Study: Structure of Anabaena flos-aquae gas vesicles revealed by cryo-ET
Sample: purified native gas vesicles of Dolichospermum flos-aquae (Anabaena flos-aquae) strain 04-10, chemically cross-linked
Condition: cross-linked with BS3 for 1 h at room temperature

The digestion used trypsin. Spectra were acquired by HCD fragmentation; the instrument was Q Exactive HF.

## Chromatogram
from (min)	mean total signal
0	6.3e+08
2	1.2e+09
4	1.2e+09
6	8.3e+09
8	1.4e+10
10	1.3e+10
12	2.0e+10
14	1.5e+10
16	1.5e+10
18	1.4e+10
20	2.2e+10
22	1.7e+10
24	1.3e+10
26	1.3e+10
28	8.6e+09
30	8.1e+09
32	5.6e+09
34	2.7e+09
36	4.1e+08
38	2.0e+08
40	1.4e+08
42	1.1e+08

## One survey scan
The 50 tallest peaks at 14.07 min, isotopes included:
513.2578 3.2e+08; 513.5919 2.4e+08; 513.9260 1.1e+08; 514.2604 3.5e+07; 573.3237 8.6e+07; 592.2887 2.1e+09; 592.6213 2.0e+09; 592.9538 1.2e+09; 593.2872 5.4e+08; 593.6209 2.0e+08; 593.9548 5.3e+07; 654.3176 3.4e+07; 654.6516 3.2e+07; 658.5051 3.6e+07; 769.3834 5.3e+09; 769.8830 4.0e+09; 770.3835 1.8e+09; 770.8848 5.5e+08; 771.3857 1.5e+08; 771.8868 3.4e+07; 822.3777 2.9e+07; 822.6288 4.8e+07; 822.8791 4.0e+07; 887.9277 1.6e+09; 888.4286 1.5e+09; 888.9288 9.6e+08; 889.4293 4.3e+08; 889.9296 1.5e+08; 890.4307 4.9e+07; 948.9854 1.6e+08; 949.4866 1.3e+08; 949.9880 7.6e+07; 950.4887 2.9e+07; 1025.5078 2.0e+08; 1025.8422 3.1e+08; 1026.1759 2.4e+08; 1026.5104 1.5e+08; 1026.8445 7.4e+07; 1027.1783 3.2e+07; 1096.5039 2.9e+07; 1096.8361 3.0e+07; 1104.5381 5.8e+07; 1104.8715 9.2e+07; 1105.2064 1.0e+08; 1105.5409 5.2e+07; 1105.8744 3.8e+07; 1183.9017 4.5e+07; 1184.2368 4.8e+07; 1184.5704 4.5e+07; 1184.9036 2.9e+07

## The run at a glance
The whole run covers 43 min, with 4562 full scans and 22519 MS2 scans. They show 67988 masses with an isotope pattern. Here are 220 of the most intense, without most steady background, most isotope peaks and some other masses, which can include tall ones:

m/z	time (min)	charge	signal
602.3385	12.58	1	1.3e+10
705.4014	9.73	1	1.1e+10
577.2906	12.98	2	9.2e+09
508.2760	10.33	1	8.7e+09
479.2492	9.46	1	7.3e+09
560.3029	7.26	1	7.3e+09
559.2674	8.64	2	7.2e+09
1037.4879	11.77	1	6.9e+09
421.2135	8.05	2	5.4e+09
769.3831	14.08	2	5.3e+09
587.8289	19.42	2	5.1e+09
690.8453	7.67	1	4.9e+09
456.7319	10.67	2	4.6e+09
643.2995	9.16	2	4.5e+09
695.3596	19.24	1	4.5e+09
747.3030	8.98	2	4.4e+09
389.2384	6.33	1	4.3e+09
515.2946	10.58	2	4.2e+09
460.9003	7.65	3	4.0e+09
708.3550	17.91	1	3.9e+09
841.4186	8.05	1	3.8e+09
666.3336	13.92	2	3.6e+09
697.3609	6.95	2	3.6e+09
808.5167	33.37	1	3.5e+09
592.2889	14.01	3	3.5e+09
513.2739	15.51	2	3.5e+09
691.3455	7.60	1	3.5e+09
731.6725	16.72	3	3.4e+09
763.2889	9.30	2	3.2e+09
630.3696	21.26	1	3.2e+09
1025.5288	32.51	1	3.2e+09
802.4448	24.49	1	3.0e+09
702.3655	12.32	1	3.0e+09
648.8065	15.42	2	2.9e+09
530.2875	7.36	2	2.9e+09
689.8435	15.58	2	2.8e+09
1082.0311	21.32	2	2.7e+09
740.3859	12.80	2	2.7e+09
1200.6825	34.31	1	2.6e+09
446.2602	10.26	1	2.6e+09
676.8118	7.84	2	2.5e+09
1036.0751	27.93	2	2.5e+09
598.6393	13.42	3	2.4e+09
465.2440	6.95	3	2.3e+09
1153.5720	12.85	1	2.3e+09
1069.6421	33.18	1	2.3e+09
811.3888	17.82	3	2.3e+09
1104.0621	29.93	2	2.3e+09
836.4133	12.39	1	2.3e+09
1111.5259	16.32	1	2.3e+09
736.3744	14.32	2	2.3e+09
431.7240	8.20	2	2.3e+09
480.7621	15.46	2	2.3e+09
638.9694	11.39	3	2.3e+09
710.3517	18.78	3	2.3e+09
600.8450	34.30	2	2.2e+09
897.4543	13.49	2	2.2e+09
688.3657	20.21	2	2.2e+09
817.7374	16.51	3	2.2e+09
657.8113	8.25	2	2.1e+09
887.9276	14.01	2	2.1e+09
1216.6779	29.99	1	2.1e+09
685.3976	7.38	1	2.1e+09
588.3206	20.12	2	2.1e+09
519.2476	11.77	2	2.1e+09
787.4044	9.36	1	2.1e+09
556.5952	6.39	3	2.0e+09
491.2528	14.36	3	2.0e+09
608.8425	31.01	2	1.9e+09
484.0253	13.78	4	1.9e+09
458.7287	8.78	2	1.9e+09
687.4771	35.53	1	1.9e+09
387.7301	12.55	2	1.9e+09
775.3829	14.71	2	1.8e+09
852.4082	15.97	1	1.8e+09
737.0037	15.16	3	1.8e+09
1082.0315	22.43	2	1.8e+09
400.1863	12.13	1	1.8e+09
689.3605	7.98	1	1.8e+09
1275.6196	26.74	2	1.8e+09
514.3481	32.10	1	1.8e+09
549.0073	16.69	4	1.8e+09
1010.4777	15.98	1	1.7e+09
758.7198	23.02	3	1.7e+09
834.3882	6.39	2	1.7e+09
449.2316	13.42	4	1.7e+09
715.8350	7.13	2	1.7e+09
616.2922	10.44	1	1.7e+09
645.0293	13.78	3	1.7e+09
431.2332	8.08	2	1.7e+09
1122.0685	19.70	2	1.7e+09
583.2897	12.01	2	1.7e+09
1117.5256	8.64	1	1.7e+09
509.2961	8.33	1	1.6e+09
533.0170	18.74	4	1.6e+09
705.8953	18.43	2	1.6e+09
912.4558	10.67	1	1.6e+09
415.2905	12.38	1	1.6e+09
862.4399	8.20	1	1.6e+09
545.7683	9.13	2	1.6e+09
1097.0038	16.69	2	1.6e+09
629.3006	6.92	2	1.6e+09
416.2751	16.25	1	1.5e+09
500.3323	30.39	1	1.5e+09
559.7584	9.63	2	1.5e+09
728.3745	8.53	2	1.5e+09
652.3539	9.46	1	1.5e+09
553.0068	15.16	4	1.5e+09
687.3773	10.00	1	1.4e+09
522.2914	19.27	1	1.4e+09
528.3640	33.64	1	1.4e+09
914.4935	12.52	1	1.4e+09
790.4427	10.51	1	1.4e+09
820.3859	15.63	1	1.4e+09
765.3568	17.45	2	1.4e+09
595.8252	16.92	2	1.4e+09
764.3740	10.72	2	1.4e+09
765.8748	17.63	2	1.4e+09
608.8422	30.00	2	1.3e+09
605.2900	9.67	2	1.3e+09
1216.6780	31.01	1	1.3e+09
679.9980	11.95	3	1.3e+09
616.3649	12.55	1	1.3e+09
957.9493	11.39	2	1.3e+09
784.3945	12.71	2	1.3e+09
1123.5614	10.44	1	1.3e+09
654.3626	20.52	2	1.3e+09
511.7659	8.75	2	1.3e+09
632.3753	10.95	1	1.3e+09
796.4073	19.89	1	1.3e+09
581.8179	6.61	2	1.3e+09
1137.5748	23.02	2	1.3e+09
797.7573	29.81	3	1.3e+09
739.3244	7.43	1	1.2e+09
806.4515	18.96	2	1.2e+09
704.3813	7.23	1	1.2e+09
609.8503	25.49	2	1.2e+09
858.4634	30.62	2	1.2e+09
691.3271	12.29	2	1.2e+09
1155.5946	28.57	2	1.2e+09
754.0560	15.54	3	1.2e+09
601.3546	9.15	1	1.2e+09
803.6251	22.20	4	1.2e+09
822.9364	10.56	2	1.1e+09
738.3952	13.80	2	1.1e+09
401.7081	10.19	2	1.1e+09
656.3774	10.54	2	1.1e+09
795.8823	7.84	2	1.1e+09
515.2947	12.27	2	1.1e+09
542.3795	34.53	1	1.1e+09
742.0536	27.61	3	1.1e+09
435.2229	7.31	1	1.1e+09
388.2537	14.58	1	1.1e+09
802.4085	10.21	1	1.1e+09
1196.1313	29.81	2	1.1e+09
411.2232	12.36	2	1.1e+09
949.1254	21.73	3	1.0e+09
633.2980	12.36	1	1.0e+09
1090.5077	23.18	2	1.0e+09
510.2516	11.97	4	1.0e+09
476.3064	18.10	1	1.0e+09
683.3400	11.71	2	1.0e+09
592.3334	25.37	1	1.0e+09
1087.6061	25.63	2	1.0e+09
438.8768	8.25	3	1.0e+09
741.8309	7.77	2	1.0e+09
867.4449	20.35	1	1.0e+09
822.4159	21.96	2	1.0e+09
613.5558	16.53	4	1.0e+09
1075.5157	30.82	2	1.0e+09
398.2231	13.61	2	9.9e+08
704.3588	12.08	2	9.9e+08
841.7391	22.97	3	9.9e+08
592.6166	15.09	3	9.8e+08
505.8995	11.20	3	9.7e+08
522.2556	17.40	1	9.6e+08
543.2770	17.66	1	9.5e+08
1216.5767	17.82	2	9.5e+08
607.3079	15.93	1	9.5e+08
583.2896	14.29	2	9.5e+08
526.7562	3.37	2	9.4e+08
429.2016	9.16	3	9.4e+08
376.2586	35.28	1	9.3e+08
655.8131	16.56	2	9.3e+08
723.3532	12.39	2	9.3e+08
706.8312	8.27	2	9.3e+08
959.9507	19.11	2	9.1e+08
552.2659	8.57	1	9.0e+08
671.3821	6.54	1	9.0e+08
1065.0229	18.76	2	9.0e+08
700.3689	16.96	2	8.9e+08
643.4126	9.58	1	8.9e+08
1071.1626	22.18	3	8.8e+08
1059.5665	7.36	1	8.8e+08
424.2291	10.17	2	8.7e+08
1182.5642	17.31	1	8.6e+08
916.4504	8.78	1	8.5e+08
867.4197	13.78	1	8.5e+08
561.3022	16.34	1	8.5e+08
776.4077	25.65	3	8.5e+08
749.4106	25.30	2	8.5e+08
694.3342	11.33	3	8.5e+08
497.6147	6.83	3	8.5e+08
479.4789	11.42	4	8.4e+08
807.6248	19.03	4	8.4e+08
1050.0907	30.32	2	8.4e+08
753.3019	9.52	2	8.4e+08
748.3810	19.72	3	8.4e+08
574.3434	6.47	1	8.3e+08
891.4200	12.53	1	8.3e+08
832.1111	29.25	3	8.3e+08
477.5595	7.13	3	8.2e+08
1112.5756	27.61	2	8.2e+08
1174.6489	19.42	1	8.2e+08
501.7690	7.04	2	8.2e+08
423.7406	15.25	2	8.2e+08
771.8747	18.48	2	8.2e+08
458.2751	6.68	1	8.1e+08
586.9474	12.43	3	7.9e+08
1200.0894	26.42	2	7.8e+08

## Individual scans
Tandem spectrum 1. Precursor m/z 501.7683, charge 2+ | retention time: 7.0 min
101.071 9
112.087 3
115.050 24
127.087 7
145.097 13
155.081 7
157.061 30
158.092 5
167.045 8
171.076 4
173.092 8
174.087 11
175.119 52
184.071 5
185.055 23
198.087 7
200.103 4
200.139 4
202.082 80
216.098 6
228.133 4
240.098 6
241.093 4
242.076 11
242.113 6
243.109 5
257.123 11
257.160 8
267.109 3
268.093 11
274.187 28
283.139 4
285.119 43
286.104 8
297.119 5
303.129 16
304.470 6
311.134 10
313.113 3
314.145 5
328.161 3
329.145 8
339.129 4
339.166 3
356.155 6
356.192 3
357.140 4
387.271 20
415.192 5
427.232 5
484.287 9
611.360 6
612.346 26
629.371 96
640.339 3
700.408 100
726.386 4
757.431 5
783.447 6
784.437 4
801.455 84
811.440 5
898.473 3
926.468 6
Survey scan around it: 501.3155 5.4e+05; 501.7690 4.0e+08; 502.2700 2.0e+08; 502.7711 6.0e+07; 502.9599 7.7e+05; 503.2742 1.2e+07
Explained peaks:
700.408  y6
629.371  y5
801.455  y7
202.082  b2
175.119  y1
285.119  b3-H2O
274.187  y2
612.346  y5-NH3
185.055  b2-NH3
387.271  y3
303.129  b3
145.097  int. TA-CO
174.087  a2
101.071  Q immonium
484.287  y4-NH3
257.160  y2-NH3
173.092  int. TA
286.104  b3-NH3
198.087  int. NT-H2O
155.081  int. TA-H2O
356.155  b4-H2O
783.447  y7-H2O
216.098  int. NT
243.109  int. QN
314.145  int. AQN
415.192  int. NTAQ
427.232  int. AQNI
158.092  y1-NH3
184.071  b2-H2O
228.133  int. NI
200.103  int. AQ
357.140  b4-NH3
784.437  y7-NH3
200.139  int. NI-CO
356.192  int. QNI
898.473  y8-NH3
112.087  R-NH3 immonium
Hits:
* SNTAQNIVR: high
From: Gas vesicle protein (FJR39_01450, A0ACC7S181)

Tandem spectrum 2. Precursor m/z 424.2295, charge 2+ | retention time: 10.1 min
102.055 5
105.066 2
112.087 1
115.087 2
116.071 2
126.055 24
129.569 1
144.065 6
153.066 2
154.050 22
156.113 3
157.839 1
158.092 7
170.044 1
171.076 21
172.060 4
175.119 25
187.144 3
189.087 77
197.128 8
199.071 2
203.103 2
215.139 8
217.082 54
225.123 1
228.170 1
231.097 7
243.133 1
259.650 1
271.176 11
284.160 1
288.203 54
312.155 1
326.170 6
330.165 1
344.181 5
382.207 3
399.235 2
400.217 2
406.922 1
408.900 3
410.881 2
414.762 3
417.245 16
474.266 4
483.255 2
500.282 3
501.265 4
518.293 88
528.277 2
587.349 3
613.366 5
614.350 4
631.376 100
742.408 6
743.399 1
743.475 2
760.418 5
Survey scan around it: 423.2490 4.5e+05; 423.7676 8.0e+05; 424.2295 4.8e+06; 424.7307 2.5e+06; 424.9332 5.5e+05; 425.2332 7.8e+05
Explained peaks:
631.376  y5
518.293  y4
189.087  a2
217.082  b2
288.203  y2
175.119  y1
417.245  y3
271.176  y2-NH3
197.128  int. IT-H2O
215.139  int. IT
158.092  y1-NH3
231.097  int. TE
742.408  y6-H2O
326.170  int. EIT-H2O
613.366  y5-H2O
344.181  int. EIT
760.418  y6
102.055  E immonium
501.265  y4-NH3
614.350  y5-NH3
187.144  int. IT-CO
500.282  y4-H2O
399.235  y3-H2O
400.217  y3-NH3
203.103  int. TE-CO
199.071  b2-H2O
743.399  y6-NH3
243.133  int. EI
112.087  R-NH3 immonium
225.123  int. EI-H2O
330.165  b3
312.155  b3-H2O
259.650  y4(2+)
Hits:
* SEITELR: high
From: Keratin, type I cytoskeletal 10 (KRT10, P13645, Homo sapiens) (or a close relative), a common contaminant

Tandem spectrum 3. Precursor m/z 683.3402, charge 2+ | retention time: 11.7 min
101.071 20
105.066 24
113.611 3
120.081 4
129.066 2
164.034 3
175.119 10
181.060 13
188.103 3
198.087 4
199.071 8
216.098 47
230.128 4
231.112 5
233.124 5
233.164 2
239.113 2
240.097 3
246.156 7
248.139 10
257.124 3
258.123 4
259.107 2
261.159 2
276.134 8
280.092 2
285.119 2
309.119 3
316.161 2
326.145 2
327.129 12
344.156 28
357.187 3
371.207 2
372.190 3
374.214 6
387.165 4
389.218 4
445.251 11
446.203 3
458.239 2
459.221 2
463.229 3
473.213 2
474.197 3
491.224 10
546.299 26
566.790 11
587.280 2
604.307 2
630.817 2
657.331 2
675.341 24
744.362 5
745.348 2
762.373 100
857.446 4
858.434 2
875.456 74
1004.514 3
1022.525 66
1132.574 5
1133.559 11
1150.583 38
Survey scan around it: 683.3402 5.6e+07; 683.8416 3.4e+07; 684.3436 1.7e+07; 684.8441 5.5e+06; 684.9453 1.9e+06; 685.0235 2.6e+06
Explained peaks:
762.373  y7
875.456  y8
1022.525  y9
216.098  b2
1150.583  y10
344.156  b3
546.299  y5
675.341  y6
101.071  Q immonium
327.129  b3-NH3
1133.559  y10-NH3
445.251  y4
566.790  y10-H2O(2+)
175.119  y1
491.224  b4
248.139  int. QF-CO
276.134  int. QF
199.071  b2-NH3
246.156  y2
374.214  y3
744.362  y7-H2O
1132.574  y10-H2O
120.081  F immonium
389.218  int. QFL
857.446  y8-H2O
198.087  b2-H2O
257.124  int. QQ
372.190  int. TAQA
463.229  a4
188.103  a2
474.197  b4-NH3
357.187  y3-NH3
1004.514  y9-H2O
745.348  y7-NH3
657.331  y6-H2O
326.145  b3-H2O
473.213  b4-H2O
261.159  int. FL
233.164  int. FL-CO
858.434  y8-NH3
587.280  b5-NH3
316.161  a3
604.307  b5
630.817  y11-H2O(2+)
Hits:
* SQQFLSETAQAR: high
From: Gas vesicle protein GvpC (gvpC, A0ACC7S114)

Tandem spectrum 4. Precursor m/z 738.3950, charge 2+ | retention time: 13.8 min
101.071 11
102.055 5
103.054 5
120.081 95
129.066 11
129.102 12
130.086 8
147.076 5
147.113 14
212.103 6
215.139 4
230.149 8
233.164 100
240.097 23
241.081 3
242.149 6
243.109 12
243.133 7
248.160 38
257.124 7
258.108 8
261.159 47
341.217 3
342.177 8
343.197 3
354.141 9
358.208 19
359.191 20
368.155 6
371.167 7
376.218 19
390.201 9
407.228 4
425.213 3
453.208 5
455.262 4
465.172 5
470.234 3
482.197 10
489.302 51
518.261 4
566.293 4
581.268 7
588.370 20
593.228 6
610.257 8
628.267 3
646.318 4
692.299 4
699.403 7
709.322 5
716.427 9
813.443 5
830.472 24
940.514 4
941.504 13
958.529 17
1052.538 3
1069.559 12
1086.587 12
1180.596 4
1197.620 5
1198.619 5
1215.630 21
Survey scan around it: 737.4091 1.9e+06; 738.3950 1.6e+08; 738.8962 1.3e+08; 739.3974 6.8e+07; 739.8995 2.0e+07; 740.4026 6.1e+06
Explained peaks:
233.164  a2
120.081  F immonium
489.302  y4
261.159  b2
248.160  y2
830.472  y7
240.097  int. EQ-H2O
1215.630  y10
359.191  y3-NH3
588.370  y5
358.208  y3-H2O
376.218  y3
958.529  y8
147.113  y1
941.504  y8-NH3
243.109  int. QN
129.102  y1-H2O
1069.559  y9-NH3
1086.587  y9
101.071  Q immonium
716.427  y6
390.201  b3
130.086  y1-NH3
342.177  int. NQV
258.108  int. EQ
230.149  y2-H2O
257.124  int. QQ
371.167  int. QQN
243.133  int. LE
699.403  y6-NH3
242.149  int. LQ
1198.619  y10-H2O M+1
1197.620  y10-H2O
813.443  y7-NH3
102.055  E immonium
518.261  b4
215.139  int. LE-CO
407.228  y7-NH3(2+)
940.514  y8-H2O
455.262  int. NQVL
646.318  b5
343.197  int. LQT
341.217  int. QVL
470.234  int. QNQV
Hits:
* FLEQQNQVLQTK: high
From: Keratin, type II cytoskeletal 1 (KRT1, P04264, Homo sapiens) (or a close relative), a common contaminant

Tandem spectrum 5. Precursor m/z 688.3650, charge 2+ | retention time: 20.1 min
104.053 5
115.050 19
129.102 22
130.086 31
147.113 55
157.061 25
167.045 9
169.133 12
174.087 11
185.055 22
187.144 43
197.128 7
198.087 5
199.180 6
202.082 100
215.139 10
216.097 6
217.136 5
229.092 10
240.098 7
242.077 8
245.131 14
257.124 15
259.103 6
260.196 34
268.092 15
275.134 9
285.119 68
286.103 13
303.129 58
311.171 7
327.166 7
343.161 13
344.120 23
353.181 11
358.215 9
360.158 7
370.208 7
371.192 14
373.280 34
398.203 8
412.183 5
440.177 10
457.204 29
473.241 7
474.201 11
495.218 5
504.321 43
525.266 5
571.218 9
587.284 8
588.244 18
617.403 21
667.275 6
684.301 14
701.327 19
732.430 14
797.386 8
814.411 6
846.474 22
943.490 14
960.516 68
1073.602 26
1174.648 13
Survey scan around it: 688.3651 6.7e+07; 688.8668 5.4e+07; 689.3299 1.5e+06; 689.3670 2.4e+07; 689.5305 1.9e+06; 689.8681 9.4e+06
Explained peaks:
202.082  b2
960.516  y8
285.119  b3-H2O
303.129  b3
147.113  y1
187.144  int. TL-CO
504.321  y4
260.196  y2
373.280  y3
130.086  y1-NH3
457.204  int. LNND
1073.602  y9
344.120  int. NND
846.474  y7
185.055  b2-NH3
129.102  y1-H2O
617.403  y5
245.131  int. IM
732.430  y6
943.490  y8-NH3
343.161  int. NDI
1174.648  y10
286.103  b3-NH3
474.201  int. NDIM
174.087  a2
229.092  int. NN
215.139  int. TL
358.215  int. IML
275.134  a3
398.203  b4-H2O
473.241  int. DIML
360.158  int. DIM
197.128  int. TL-H2O
216.097  int. NT
217.136  int. IM-CO
198.087  int. NT-H2O
104.053  M immonium
Hits:
* SNTLNNDIMLIK: high
From: Serine protease 1 (PRSS1, P00760, Bos taurus), a common contaminant

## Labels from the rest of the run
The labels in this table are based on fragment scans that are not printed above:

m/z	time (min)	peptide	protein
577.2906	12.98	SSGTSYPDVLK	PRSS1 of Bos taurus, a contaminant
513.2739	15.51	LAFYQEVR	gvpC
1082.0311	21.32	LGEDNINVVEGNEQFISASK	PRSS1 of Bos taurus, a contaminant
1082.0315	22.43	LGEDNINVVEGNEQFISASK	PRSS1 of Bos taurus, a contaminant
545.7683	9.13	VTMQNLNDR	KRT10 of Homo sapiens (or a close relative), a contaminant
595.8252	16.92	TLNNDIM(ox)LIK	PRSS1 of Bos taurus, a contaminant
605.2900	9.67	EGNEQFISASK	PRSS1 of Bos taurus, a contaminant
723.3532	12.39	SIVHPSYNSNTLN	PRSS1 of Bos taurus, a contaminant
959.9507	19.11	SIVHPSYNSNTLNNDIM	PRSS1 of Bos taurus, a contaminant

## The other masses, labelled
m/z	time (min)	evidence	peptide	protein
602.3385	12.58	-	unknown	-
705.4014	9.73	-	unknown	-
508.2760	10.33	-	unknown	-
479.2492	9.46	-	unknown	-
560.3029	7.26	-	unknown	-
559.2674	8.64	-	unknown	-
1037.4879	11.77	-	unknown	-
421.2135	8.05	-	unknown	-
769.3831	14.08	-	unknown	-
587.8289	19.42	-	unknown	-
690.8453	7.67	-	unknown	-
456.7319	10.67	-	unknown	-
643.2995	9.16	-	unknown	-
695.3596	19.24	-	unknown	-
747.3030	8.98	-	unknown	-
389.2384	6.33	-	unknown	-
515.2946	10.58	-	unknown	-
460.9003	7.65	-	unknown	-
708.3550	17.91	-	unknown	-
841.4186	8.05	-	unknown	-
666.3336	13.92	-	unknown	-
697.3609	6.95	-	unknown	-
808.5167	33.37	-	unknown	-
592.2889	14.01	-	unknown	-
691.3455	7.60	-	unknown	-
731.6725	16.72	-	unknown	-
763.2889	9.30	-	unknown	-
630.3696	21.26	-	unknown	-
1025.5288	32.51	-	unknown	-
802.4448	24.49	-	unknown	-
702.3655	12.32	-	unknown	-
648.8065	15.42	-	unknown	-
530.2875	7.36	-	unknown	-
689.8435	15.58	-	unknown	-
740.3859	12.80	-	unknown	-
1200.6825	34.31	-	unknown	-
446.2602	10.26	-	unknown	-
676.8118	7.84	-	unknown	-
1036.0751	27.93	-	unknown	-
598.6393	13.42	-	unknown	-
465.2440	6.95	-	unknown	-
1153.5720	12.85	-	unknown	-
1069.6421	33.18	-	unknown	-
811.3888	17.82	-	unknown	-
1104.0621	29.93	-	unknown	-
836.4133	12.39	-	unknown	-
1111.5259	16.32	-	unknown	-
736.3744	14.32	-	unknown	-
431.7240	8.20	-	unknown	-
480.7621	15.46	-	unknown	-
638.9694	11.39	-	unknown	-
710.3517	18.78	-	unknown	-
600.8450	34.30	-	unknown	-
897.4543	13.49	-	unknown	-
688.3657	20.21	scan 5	SNTLNNDIMLIK	PRSS1 of Bos taurus, a contaminant
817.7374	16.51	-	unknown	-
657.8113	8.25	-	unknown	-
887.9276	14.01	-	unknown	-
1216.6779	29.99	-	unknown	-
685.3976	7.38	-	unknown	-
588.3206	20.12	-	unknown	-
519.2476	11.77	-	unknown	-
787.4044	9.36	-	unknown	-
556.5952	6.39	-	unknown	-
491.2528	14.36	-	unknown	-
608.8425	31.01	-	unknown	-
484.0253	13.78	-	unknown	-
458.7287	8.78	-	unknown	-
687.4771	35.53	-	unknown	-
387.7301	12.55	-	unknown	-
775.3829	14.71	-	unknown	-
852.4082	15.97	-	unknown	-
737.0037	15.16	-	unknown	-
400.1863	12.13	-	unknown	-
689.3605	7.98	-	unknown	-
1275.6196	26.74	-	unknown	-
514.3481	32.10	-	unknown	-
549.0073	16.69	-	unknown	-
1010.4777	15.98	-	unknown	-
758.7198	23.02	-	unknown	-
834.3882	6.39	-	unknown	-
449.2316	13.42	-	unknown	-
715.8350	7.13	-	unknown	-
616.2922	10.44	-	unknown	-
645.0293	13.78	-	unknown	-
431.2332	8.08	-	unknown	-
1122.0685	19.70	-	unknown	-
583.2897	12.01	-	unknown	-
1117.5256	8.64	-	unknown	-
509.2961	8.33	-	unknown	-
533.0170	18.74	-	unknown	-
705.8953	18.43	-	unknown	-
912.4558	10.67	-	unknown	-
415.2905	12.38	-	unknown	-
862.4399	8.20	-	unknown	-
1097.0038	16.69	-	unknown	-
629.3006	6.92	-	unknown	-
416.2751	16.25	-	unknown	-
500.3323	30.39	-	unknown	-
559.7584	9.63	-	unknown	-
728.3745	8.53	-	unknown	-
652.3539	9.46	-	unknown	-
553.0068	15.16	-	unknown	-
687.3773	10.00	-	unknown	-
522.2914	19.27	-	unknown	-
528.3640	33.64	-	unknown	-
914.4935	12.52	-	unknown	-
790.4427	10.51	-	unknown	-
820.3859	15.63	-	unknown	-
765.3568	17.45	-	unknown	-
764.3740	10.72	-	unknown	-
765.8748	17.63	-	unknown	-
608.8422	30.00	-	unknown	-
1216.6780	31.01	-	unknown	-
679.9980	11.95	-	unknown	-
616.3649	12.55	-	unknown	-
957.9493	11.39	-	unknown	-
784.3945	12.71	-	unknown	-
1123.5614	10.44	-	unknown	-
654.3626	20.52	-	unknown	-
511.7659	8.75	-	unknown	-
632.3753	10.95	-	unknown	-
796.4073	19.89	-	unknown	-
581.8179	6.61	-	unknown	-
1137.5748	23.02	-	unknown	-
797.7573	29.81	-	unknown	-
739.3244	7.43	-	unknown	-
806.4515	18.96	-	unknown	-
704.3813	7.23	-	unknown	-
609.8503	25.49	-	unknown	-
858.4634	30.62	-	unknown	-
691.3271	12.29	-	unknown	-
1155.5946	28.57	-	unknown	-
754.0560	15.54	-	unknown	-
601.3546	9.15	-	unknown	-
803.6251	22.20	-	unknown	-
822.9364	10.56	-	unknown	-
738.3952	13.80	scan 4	FLEQQNQVLQTK	KRT1 of Homo sapiens (or a close relative), a contaminant
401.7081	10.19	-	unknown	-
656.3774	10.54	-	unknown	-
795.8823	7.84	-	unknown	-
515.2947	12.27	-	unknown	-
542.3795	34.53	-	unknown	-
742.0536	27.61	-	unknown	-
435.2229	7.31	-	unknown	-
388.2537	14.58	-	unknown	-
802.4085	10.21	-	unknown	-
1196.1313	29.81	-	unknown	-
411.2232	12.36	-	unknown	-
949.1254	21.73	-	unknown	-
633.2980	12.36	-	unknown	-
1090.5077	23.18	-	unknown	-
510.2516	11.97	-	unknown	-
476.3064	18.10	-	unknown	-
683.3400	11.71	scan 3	SQQFLSETAQAR	gvpC
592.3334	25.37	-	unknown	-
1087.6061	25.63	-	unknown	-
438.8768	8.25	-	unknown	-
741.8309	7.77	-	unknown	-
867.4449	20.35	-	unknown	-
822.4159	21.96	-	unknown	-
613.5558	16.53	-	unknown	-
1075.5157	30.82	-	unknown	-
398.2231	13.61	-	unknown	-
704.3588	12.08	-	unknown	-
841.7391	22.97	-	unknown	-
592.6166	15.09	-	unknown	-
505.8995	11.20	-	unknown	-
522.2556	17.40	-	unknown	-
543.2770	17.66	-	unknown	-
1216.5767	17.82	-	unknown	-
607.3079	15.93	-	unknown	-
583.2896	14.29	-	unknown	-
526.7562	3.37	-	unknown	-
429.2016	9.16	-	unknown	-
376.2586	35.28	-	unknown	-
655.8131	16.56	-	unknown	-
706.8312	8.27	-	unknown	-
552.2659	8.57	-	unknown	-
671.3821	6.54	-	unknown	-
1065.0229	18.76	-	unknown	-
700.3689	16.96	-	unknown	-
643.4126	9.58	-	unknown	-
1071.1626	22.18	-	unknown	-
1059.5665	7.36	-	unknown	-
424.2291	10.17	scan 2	SEITELR	KRT10 of Homo sapiens (or a close relative), a contaminant
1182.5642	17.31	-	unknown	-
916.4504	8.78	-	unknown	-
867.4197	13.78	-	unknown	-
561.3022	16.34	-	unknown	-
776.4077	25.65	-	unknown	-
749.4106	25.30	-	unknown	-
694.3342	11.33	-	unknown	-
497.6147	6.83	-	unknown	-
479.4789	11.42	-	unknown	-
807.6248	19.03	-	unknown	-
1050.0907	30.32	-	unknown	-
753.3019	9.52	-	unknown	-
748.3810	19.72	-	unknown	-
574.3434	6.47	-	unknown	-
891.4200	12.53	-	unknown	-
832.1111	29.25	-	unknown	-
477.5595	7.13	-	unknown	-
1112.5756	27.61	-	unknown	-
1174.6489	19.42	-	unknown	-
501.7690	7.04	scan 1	SNTAQNIVR	Gas vesicle protein (A0ACC7S181)
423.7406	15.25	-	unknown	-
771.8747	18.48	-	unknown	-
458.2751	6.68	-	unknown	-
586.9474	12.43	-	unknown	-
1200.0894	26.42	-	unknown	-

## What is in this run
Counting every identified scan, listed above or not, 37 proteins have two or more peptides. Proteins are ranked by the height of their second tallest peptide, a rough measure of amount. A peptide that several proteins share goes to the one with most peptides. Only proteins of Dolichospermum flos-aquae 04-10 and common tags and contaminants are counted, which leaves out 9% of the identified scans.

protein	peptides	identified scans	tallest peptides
Serine protease 1 (PRSS1, P00760, Bos taurus), a common contaminant	38	249	9.2e+09 3.9e+09 2.7e+09
Gas vesicle protein (FJR39_01450, A0ACC7S181)	4	6	2.0e+09 1.3e+09 8.2e+08
Keratin, type II cytoskeletal 1 (KRT1, P04264, Homo sapiens), a common contaminant	43	62	1.6e+09 1.1e+09 1.1e+09
Gas vesicle protein GvpC (gvpC, A0ACC7S114)	26	57	3.5e+09 1.1e+09 1.0e+09
Keratin, type I cytoskeletal 10 (KRT10, P13645, Homo sapiens), a common contaminant	29	52	1.6e+09 8.7e+08 6.7e+08
Keratin, type I cytoskeletal 9 (KRT9, P35527, Homo sapiens), a common contaminant	31	40	9.4e+08 7.4e+08 4.6e+08
Gas vesicle structural protein GvpA (gvpA, A0ACC7S0I8)	11	46	6.6e+08 6.3e+08 3.3e+08
Keratin, type II cytoskeletal 2 epidermal (KRT2, P35908, Homo sapiens), a common contaminant	26	36	6.5e+08 5.1e+08 3.2e+08
Keratin, type I cytoskeletal 14 (KRT14, P02533, Homo sapiens), a common contaminant	11	15	2.6e+08 1.2e+08 9.4e+07
Keratin, type II cytoskeletal 5 (KRT5, P13647, Homo sapiens), a common contaminant	18	21	1.4e+08 9.5e+07 6.3e+07
Keratin, type I cytoskeletal 16 (KRT16, P08779, Homo sapiens), a common contaminant	25	26	1.1e+08 8.8e+07 8.8e+07
Allophycocyanin (FJR39_09495, A0ACC7S4M7)	2	2	7.0e+07 6.6e+07
30S ribosomal protein S3 (rpsC, A0ACC7S1S2)	7	7	8.5e+07 5.8e+07 2.1e+07
30S ribosomal protein S4 (rpsD, A0ACC7S7S7)	5	7	4.8e+07 3.3e+07 2.1e+07
Gas vesicle protein K (FJR39_01465, A0ACC7S0V1)	3	7	3.7e+07 3.2e+07 2.0e+07
Keratin, type I cytoskeletal 17 (KRT17, Q04695, Homo sapiens), a common contaminant	6	7	4.0e+07 3.1e+07 7.7e+06
Keratin, type II cytoskeletal 6B (KRT6B, P04259, Homo sapiens), a common contaminant	7	9	9.0e+07 2.4e+07 1.9e+07
Uncharacterized protein (FJR39_05055, A0ACC7S2C3)	2	2	4.0e+07 2.3e+07
Keratin, type II cytoskeletal 6A (KRT6A, P02538, Homo sapiens), a common contaminant	3	3	2.0e+07 1.9e+07 1.2e+07
Gas vesicle protein GvpN (gvpN, A0ACC7S0R0)	5	5	8.7e+07 1.7e+07 1.5e+07
Hornerin (HRNR, Q86YZ3, Homo sapiens), a common contaminant	4	7	1.5e+07 1.5e+07 1.1e+07
Form I ribulose bisphosphate carboxylase large subunit (FJR39_19645, A0ACC7SB58)	2	2	1.7e+07 1.3e+07
Uncharacterized protein (FJR39_07480, A0ACC7S3N7)	2	2	5.5e+07 1.1e+07
Photosystem I reaction center subunit X (FJR39_09490, A0ACC7S5E7)	4	5	1.4e+07 9.9e+06 6.1e+06
Filaggrin-2 (FLG2, Q5D862, Homo sapiens), a common contaminant	2	2	1.8e+07 8.4e+06
30S ribosomal protein S5 (rpsE, A0ACC7S2C4)	2	2	1.0e+07 8.4e+06
Phycocyanin subunit beta (FJR39_01990, A0ACC7S0U7)	3	3	7.7e+06 7.0e+06 3.7e+06
Photosystem I reaction center subunit XII (FJR39_01975, A0ACC7S0R1)	2	2	1.9e+07 7.0e+06
30S ribosomal protein S12 (FJR39_02745, A0ACC7S177)	2	3	9.7e+06 6.8e+06
50S ribosomal protein L5 (rplE, A0ACC7S3W1)	3	3	9.7e+06 6.3e+06 0
SIMPL domain-containing protein (FJR39_01670, A0ACC7S1W4)	3	3	2.3e+07 5.1e+06 0
50S ribosomal protein L20 (rplT, A0ACC7SA96)	2	2	2.1e+07 4.3e+06
Desmoglein-1 (DSG1, Q02413, Homo sapiens), a common contaminant	2	2	1.1e+07 3.7e+06
Peptidoglycan-binding protein (FJR39_04165, A0ACC7S2D0)	2	2	3.2e+07 2.1e+06
30S ribosomal protein S14 (rpsN, A0ACC7S9C0)	2	2	5.4e+06 2.1e+06
GAF domain-containing protein (FJR39_08425, A0ACC7S3Z2)	2	2	2.3e+06 0
50S ribosomal protein L17 (rplQ, A0ACC7S1A1)	2	2	2.3e+08 0